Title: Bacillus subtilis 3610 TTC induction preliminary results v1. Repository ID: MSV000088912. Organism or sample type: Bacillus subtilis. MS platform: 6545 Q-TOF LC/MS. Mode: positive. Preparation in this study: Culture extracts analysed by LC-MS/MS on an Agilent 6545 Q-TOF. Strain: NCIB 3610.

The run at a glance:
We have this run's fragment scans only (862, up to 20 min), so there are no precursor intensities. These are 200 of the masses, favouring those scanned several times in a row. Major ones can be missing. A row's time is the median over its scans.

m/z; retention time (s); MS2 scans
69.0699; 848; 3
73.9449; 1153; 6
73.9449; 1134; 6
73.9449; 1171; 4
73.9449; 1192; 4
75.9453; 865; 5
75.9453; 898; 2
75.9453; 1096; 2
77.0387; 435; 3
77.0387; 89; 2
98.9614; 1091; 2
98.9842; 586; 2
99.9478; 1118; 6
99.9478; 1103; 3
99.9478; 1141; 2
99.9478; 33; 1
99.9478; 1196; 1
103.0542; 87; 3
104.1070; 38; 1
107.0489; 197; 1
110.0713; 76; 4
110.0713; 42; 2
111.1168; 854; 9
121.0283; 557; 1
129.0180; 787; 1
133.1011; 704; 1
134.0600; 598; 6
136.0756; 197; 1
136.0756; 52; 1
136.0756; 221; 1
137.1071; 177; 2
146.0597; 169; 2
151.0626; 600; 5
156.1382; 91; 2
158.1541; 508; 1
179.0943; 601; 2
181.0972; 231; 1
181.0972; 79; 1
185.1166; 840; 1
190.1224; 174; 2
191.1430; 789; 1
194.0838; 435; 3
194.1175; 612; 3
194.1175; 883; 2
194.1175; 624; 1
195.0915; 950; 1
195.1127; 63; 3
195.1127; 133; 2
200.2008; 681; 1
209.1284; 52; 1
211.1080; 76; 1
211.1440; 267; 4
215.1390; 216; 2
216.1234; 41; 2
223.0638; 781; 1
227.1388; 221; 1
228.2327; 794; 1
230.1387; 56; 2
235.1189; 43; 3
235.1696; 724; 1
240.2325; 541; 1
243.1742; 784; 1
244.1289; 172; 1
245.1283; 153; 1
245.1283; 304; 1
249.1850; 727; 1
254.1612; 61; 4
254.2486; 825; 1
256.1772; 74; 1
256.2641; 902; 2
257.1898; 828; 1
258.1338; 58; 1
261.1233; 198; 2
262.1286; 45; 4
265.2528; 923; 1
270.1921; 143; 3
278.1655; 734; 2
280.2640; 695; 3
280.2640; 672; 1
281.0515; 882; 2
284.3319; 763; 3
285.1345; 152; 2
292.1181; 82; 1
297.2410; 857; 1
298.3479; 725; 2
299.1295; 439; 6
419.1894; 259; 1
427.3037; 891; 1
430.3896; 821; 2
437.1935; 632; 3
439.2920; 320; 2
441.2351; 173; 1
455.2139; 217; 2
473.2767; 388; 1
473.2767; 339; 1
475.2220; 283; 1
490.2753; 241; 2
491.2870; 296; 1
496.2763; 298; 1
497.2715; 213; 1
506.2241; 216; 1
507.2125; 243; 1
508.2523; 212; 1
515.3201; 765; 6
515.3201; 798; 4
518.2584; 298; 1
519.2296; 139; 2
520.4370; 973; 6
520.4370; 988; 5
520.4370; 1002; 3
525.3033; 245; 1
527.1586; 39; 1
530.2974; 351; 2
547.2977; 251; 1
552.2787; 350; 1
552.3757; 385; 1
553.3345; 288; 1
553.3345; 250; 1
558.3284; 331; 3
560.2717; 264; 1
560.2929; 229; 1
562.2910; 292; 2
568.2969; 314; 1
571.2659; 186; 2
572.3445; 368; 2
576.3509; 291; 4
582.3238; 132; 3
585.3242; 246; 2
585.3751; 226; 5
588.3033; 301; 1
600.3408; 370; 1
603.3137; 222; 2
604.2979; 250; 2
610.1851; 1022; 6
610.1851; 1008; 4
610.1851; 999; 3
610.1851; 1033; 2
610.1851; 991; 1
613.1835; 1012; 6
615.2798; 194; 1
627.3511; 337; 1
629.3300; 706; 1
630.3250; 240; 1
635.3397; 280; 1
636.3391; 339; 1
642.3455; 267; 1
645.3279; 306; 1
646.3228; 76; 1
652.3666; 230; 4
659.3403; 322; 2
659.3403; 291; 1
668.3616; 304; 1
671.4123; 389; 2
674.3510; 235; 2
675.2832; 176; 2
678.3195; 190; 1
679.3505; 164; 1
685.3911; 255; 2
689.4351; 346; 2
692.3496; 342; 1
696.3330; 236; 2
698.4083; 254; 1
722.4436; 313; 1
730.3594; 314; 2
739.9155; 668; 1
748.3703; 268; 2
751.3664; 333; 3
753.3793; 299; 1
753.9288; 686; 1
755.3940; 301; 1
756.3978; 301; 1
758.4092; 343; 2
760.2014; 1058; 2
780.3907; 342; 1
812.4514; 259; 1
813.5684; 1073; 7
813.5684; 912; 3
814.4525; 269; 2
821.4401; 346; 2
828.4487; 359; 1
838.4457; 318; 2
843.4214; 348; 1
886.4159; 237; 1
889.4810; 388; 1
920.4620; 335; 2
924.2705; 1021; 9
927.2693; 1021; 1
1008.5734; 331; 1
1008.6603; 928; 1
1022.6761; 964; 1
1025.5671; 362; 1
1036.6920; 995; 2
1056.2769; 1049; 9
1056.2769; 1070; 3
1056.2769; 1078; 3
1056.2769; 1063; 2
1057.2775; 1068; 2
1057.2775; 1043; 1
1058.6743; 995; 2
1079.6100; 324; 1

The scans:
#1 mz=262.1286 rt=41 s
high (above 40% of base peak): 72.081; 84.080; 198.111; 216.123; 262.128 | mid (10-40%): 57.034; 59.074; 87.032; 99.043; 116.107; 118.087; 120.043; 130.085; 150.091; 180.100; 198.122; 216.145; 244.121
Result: Ion C11H20NO6+, likely [M+H]+ of C11H19NO6; structure open.
Annotated peaks: 57.034 C3H5O+; 72.081 C4H10N+ (loss of C7H10O6); 84.080 C5H10N+ (loss of C6H10O6); 99.043 C5H7O2+ (loss of C6H13NO4); 116.107 C6H14NO+ (loss of C5H6O5); 118.087 C5H12NO2+ (loss of C6H8O4); 150.091 C9H12NO+; 216.123 C10H18NO4+ (loss of CH2O2); 262.128 precursor
Candidates for C11H21NO7 [M+H-H2O]+, with the chance of each: CC(C)C(NCC(=O)C(O)C(O)C(O)CO)C(=O)O: 8%; N-(1-deoxy-fructopyranos-1-yl)-valine betaine, CC(C)C(NCC1(O)OCC(O)C(O)C1O)C(=O)O: 5%; N-(1-Deoxy-1-fructosyl)valine, CC(C)C(NCC1(O)OC(CO)C(O)C1O)C(=O)O: 4%; something else: 83%

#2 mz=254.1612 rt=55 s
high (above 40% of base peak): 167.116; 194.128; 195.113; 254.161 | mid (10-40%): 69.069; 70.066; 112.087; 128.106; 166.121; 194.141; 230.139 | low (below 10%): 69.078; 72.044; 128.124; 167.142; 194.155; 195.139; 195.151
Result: Ion C11H20N5O2+, likely [M+H]+ of C11H19N5O2; structure open. Likely class: Carboxylic acids and derivatives.
Annotated peaks: 69.069 C5H9+ (loss of C6H11N5O2); 70.066 C4H8N+ (loss of C7H12N4O2); 72.044 C3H6NO+ (loss of C8H14N4O); 112.087 C5H10N3+ (loss of C6H10N2O2); 128.106 C7H14NO+ (loss of C4H6N4O); 167.116 C7H13N5+•; 194.128 C10H16N3O+ (loss of CH4N2O); 195.113 C10H15N2O2+ (loss of CH5N3); 254.161 precursor
Candidates for C11H19N5O2 [M+H]+, with the chance of each: Verpacamide A, NC(N)=NCCCC1NC(=O)C2CCCN2C1=O: 38%; something else: 62%

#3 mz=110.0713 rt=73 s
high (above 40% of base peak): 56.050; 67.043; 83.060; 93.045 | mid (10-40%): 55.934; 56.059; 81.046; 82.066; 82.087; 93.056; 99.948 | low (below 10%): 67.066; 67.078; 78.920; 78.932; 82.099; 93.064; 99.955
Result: Ion C5H8N3+, likely [M+H]+ of C5H7N3; structure open.
Annotated peaks: 56.050 C3H6N+ (loss of C2H2N2); 83.060 C4H7N2+ (loss of HCN); 93.045 C5H5N2+ (loss of NH3)

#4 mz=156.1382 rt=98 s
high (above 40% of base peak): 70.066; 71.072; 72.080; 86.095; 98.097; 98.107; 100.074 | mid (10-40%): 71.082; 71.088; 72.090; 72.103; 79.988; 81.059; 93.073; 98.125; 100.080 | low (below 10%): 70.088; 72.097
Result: Ion C9H18NO+, likely [M+H]+ of C9H17NO; structure open.
Annotated peaks: 70.066 C4H8N+ (loss of C5H10O); 72.080 C4H10N+ (loss of C5H8O); 98.097 C6H12N+ (loss of C3H6O)
Candidates for C9H17NO [M+H]+, with the chance of each: 2-(1-pyrrolidinyl)-3-pentanone, CCC(=O)C(C)N1CCCC1: 19%; 1-[(2S)-1-methylpiperidin-2-yl]propan-2-one, CC(=O)CC1CCCCN1C: 9%; something else: 72%

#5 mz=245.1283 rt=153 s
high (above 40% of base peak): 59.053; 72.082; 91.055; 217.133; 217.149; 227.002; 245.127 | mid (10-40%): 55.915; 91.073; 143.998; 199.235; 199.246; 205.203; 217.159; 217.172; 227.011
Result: Ion C14H17N2O2+, likely [M+H]+ of C14H16N2O2; structure open. Much of the strong signal is not assigned to this ion.

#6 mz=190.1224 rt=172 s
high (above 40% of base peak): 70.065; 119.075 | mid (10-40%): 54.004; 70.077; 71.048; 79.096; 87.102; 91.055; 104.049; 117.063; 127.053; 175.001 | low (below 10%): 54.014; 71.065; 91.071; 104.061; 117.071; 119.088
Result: Ion C12H16NO+, likely [M+H]+ of C12H15NO; structure open.
Annotated peaks: 70.065 C4H8N+ (loss of C8H8O); 71.048 C4H7O+ (loss of C8H9N); 91.055 C7H7+ (loss of C5H9NO); 104.049 C7H6N+ (loss of C5H10O); 127.053 C10H7+

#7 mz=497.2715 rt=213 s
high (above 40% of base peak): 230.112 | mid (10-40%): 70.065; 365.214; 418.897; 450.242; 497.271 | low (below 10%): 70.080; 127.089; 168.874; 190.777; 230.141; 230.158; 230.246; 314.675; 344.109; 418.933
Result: [M+H]+ of C22H36N6O7; a weak lead is CCC(C)C(NC(=O)C1CCCN1C(=O)CN)C(=O)N1CCCC1C(=O)NC(CC(N)=O)C(=O)O or something close to it. Likely class: Polypeptides. This scan alone may not settle the call.
Annotated peaks: 70.065 C4H8N+; 230.112 C7H14N6O3+•; 230.141 C12H16N5+; 365.214 C13H29N6O6+ (loss of C9H8O); 497.271 precursor

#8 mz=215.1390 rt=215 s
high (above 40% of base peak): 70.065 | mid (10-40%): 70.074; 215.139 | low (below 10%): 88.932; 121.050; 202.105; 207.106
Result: Ion C10H19N2O3+, likely [M+H]+ of C10H18N2O3; structure open.
Annotated peaks: 70.065 C4H8N+ (loss of C6H11NO3); 215.139 precursor
Candidates for C10H18N2O3 [M+H]+, with the chance of each: H-Pro-Val-OH, CC(C)C(NC(=O)C1CCCN1)C(=O)O: 23%; something else: 77%

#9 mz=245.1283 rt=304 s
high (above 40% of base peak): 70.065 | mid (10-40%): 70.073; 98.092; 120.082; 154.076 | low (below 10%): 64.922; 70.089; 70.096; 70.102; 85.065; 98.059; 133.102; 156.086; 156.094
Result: [M+H]+ of C14H16N2O2; a weak lead is cyclo(L-Phe-D-Pro), O=C1NC(Cc2ccccc2)C(=O)N2CCCC12 or something close to it.
Annotated peaks: 70.065 C4H8N+ (loss of C10H9NO2); 85.065 C5H9O+ (loss of C9H8N2O); 133.102 C10H13+ (loss of C4H4N2O2)
Candidates for C14H16N2O2 [M+H]+, with the chance of each: cyclo(L-Phe-D-Pro), O=C1NC(Cc2ccccc2)C(=O)N2CCCC12: 44%; something else: 56%

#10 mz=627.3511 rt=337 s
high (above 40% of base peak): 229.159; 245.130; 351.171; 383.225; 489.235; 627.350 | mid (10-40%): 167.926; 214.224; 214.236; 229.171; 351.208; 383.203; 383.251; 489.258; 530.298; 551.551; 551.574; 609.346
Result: Ion C32H47N6O7+, likely [M+H]+ of C32H46N6O7; structure open.
Annotated peaks: 229.159 C16H21O+; 229.171 C15H21N2+; 351.171 C21H23N2O3+; 351.208 C22H27N2O2+; 383.203 C16H27N6O5+; 383.225 C13H31N6O7+; 489.258 C26H37N2O7+ (loss of C6H10N4); 530.298 C27H40N5O6+ (loss of C5H7NO); 627.350 precursor
Candidates for C32H46N6O7 [M+H]+, with the chance of each: Isoleucine, L-prolyl-phenylalanyl-prolylglycyl-prolyl-, CCC(C)C(NC(=O)C1CCCN1C(=O)CNC(=O)C1CCCN1C(=O)C(Cc1ccccc1)NC(=O)C1CCCN1)C(=O)O: 38%; something else: 62%

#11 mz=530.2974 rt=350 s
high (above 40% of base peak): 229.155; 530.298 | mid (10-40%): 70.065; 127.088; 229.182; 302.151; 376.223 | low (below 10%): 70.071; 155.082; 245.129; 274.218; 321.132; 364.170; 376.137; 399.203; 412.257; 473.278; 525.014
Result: Ion C27H40N5O6+, likely [M+H]+ of C27H39N5O6; structure open.
Annotated peaks: 70.065 C4H8N+; 155.082 C7H11N2O2+; 229.155 C11H21N2O3+; 229.182 C16H23N+•; 245.129 C14H17N2O2+; 321.132 C17H21O6+; 376.223 C20H30N3O4+ (loss of C7H10N2O2); 399.203 C21H27N4O4+ (loss of C6H13NO2); 473.278 C25H37N4O5+ (loss of C2H3NO); 530.298 precursor
Candidates for C27H39N5O6 [M+H]+, with the chance of each: CCC(C)C(NC(=O)C1CCCN1C(=O)C(Cc1ccccc1)NC(=O)C1CCCN1C(=O)CN)C(=O)O: 49%; CC(C)CC(NC(=O)C1CCCN1C(=O)C(Cc1ccccc1)NC(=O)C1CCCN1C(=O)CN)C(=O)O: 21%; something else: 30%

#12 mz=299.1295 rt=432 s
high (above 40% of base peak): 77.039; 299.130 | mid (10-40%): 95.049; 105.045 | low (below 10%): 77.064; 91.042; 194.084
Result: Triphenyltetrazolium, C19H15N4, [M]+, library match (level 2). SMILES c1ccc(-c2nn(-c3ccccc3)[n+](-c3ccccc3)n2)cc1.
Annotated peaks: 77.039 C6H5+ phenyl; 105.045 C6H5N2+ (loss of C13H10N2); 299.130 precursor

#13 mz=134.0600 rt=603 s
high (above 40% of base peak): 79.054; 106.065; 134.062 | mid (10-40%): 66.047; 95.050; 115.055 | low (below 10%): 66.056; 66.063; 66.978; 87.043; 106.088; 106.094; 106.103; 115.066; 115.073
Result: Ion C8H8NO+, likely [M+H]+ of C8H7NO; structure open.
Annotated peaks: 79.054 C6H7+ (loss of C2HNO); 106.065 C7H8N+ (loss of CO)
Candidates for C8H7NO [M+H]+, with the chance of each: 2-Oxindole, O=C1Cc2ccccc2N1: 44%; 5,7-dihydrocyclopenta[c]pyridin-6-one, O=C1Cc2ccncc2C1: 6%; 1,5-dihydrocyclopenta[b]pyridin-4-one, O=c1cc[nH]c2c1CC=C2: 5%; something else: 45%

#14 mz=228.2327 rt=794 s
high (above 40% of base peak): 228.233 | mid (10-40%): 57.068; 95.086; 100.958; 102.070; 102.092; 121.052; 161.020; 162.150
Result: [M+H]+ of C14H29NO; a weak lead is Tetradecanamide, CCCCCCCCCCCCCC(N)=O or something close to it.

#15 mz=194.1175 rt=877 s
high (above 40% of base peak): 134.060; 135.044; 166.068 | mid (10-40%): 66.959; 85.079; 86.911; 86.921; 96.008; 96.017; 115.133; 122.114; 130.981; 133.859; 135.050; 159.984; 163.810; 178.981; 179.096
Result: Ion C11H16NO2+, likely [M+H]+ of C11H15NO2; structure open. Much of the strong signal is not assigned to this ion.

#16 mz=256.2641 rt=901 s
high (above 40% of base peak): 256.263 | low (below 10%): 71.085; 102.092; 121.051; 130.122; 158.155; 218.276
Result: Ion C16H34NO+, likely [M+H]+ of C16H33NO; structure open.
Annotated peaks: 71.085 C5H11+ (loss of C11H23NO); 102.092 C5H12NO+ (loss of C11H22); 130.122 C7H16NO+ (loss of C9H18); 158.155 C9H20NO+ (loss of C7H14); 256.263 precursor
Candidates for C16H33NO [M+H]+, with the chance of each: N-(9-methyldecyl)pentanamide, CCCCC(=O)NCCCCCCCCC(C)C: 39%; N-undecylpentanamide, CCCCCCCCCCCNC(=O)CCCC: 5%; Palmitamide, CCCCCCCCCCCCCCCC(N)=O: 5%; 3-methyl-N-undecylbutanamide, CCCCCCCCCCCNC(=O)CC(C)C: 3%; something else: 48%

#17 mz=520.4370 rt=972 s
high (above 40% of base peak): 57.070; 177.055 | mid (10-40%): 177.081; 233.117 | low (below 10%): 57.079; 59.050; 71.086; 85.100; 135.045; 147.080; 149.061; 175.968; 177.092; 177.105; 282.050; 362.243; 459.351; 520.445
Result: Ion C32H58NO4+, likely [M+NH4]+ of C32H54O4; structure open.
Annotated peaks: 57.070 C4H9+; 59.050 C3H7O+; 71.086 C5H11+; 177.055 C10H9O3+; 233.117 C14H17O3+

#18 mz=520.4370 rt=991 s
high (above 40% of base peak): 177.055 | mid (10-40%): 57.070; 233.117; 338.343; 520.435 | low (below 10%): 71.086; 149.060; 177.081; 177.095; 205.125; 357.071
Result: Ion C32H58NO4+, likely [M+NH4]+ of C32H54O4; structure open.
Annotated peaks: 57.070 C4H9+; 71.086 C5H11+; 149.060 C9H9O2+; 177.055 C10H9O3+; 233.117 C14H17O3+; 338.343 C22H44NO+ (loss of C10H14O3); 520.435 precursor

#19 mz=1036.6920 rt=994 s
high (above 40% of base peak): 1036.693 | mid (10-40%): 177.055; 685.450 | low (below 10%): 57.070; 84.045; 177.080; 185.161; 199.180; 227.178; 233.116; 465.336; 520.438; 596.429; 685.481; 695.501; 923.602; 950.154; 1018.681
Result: [M+H]+ of C53H93N7O13; a weak lead is CC(C)CCCCCCCCCCC1OC(=O)C(CC(C)C)NC(=O)C(CC(C)C)NC(=O)C(CC(=O)O)NC(=O)C(C(C)C)NC(=O)C(CC(C)C)NC(=O)C(CC(C)C)NC(=O)C(CCC(=O)O)NC1=O or something close to it.
Annotated peaks: 57.070 C4H9+; 84.045 C4H6NO+; 177.055 C10H9O3+; 199.180 C11H23N2O+; 923.602 C47H83N6O12+ (loss of C6H11NO); 1018.681 C53H92N7O12+ (loss of H2O); 1036.693 precursor

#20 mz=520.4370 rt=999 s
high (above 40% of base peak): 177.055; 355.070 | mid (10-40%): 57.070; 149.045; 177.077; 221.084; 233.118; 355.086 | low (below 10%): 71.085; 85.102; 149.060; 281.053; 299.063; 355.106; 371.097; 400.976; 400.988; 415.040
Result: [M+NH4]+ of C32H54O4; a weak lead is Docosyl trans-ferulate, CCCCCCCCCCCCCCCCCCCCCCOC(=O)C=Cc1ccc(O)c(OC)c1 or something close to it.
Annotated peaks: 57.070 C4H9+; 71.085 C5H11+; 149.060 C9H9O2+; 177.055 C10H9O3+; 233.118 C14H17O3+

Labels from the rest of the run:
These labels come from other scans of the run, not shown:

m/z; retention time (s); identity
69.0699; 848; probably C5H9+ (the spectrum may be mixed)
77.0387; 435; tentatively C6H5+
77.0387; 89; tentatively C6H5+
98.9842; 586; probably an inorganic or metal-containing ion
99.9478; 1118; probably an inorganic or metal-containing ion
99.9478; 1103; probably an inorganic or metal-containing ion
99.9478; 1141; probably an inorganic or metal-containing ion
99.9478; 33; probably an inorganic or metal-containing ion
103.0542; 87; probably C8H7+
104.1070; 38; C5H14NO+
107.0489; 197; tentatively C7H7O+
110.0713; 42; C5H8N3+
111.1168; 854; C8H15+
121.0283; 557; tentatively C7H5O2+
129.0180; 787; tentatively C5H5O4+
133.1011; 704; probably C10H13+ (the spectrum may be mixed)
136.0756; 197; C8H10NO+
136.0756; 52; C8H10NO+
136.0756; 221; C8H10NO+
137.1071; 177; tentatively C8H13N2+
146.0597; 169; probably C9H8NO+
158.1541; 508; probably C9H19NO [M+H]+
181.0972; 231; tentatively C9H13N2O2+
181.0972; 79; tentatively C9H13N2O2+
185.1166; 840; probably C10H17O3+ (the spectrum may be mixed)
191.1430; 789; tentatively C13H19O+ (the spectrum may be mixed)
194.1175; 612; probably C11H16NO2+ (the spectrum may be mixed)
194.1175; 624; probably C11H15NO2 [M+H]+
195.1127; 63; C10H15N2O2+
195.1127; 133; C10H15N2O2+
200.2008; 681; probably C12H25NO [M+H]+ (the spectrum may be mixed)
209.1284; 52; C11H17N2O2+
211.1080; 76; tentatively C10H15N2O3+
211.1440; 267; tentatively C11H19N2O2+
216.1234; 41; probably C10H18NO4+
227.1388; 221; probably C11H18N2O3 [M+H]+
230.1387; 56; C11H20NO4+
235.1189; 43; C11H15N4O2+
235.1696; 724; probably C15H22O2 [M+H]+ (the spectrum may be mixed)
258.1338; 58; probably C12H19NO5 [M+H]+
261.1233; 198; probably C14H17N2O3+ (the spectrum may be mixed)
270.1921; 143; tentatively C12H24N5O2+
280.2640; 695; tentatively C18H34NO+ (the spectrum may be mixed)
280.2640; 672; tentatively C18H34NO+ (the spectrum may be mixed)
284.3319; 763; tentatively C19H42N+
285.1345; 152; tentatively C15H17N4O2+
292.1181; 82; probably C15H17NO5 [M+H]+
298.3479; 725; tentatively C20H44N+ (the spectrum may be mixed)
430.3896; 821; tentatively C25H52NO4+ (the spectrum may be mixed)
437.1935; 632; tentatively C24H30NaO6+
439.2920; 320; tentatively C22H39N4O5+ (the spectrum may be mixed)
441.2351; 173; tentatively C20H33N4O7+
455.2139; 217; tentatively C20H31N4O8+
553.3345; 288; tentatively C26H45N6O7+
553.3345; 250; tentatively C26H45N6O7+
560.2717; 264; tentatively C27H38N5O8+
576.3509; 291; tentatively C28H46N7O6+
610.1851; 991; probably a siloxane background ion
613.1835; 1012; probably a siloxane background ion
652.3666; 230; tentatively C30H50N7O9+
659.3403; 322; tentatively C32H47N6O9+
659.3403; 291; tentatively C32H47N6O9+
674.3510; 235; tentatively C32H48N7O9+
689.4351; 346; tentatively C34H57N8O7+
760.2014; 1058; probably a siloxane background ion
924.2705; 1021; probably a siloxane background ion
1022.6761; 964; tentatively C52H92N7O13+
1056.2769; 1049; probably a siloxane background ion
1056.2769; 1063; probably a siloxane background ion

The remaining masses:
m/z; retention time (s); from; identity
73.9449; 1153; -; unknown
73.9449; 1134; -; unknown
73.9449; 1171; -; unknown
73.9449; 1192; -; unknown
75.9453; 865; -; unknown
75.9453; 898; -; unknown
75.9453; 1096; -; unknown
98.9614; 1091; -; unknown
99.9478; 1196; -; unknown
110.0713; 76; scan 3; probably C5H7N3 [M+H]+
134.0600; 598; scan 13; probably C8H7NO [M+H]+
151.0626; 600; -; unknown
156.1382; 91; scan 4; probably C9H17NO [M+H]+
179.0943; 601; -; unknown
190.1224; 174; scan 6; probably C12H15NO [M+H]+
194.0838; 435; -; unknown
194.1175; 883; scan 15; probably C11H15NO2 [M+H]+ (the spectrum may be mixed)
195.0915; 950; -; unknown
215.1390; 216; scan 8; probably C10H18N2O3 [M+H]+
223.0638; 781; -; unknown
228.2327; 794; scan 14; tentatively Tetradecanamide or an isomer, C14H29NO [M+H]+, usually a lab contaminant
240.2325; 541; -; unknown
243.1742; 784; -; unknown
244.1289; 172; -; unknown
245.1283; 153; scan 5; probably C14H16N2O2 [M+H]+ (the spectrum may be mixed)
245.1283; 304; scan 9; tentatively cyclo(L-Phe-D-Pro) or an isomer, C14H16N2O2 [M+H]+
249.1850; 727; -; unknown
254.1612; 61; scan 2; probably C11H19N5O2 [M+H]+
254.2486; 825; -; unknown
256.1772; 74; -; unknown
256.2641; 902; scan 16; probably C16H33NO [M+H]+
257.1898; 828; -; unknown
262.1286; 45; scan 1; probably C11H19NO6 [M+H]+
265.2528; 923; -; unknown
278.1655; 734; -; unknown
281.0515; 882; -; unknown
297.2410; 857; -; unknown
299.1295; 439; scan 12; putatively Triphenyltetrazolium, C19H15N4 [M]+, usually a lab contaminant
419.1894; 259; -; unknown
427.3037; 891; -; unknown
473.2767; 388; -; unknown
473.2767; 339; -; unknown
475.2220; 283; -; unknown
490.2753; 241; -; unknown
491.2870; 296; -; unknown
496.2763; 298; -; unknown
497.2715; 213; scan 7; tentatively CCC(C)C(NC(=O)C1CCCN1C(=O)CN)C(=O)N1CCCC1C(=O)NC(CC(N)=O)C(=O)O or an isomer, C22H36N6O7 [M+H]+
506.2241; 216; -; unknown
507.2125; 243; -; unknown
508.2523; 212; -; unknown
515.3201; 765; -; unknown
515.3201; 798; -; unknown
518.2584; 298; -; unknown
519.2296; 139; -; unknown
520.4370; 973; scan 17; probably C32H54O4 [M+NH4]+
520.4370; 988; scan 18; probably C32H54O4 [M+NH4]+
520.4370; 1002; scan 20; tentatively Docosyl trans-ferulate or an isomer, C32H54O4 [M+NH4]+
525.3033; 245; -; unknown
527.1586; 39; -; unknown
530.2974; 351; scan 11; probably C27H39N5O6 [M+H]+
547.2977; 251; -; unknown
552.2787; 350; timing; probably [M+Na]+ of the molecule that gives 530.2974 (C27H39N5O6)
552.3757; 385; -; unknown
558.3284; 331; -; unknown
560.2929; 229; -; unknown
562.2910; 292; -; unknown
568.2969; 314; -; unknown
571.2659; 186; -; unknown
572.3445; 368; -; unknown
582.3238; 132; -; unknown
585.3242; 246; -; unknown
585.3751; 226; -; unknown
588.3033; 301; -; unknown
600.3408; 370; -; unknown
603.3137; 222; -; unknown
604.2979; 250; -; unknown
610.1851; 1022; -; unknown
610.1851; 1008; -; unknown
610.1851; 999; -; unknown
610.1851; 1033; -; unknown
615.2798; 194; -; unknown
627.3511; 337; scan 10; probably C32H46N6O7 [M+H]+
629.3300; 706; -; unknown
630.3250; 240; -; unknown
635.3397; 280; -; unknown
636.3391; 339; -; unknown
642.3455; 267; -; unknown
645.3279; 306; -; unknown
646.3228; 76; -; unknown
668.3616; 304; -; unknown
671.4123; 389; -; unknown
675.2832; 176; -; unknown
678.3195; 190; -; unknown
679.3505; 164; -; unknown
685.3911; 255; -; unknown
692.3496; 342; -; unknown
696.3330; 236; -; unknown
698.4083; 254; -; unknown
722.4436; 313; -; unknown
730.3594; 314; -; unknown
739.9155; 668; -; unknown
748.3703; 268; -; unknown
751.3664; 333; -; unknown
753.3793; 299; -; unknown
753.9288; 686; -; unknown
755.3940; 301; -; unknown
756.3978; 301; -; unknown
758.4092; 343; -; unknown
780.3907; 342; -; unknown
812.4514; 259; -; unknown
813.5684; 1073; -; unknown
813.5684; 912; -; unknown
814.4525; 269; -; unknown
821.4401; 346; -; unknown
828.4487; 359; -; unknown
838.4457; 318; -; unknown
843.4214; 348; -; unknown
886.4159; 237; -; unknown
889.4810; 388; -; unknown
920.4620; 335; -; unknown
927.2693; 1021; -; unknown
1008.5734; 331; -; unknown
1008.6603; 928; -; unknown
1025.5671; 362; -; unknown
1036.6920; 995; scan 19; tentatively CC(C)CCCCCCCCCCC1OC(=O)C(CC(C)C)NC(=O)C(CC(C)C)NC(=O)C(CC(=O)O)NC(=O)C(C(C)C)NC(=O)C(CC(C)C)NC(=O)C(CC(C)C)NC(=O)C(CCC(=O)O)NC1=O or an isomer, C53H93N7O13 [M+H]+
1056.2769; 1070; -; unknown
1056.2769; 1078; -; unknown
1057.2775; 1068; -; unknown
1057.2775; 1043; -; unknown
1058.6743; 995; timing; probably [M+Na]+ of the molecule that gives 1036.6920 (C53H93N7O13)
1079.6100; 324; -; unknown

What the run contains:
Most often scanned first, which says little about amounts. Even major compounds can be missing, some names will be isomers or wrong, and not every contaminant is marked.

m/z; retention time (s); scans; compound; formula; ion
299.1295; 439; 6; putatively Triphenyltetrazolium, usually a lab contaminant; C19H15N4; [M]+
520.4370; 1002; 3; tentatively Docosyl trans-ferulate or an isomer; C32H54O4; [M+NH4]+
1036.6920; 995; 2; tentatively CC(C)CCCCCCCCCCC1OC(=O)C(CC(C)C)NC(=O)C(CC(C)C)NC(=O)C(CC(=O)O)NC(=O)C(C(C)C)NC(=O)C(CC(C)C)NC(=O)C(CC(C)C)NC(=O)C(CCC(=O)O)NC1=O or an isomer; C53H93N7O13; [M+H]+
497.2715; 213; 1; tentatively CCC(C)C(NC(=O)C1CCCN1C(=O)CN)C(=O)N1CCCC1C(=O)NC(CC(N)=O)C(=O)O or an isomer; C22H36N6O7; [M+H]+
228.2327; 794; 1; tentatively Tetradecanamide or an isomer, usually a lab contaminant; C14H29NO; [M+H]+
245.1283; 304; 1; tentatively cyclo(L-Phe-D-Pro) or an isomer; C14H16N2O2; [M+H]+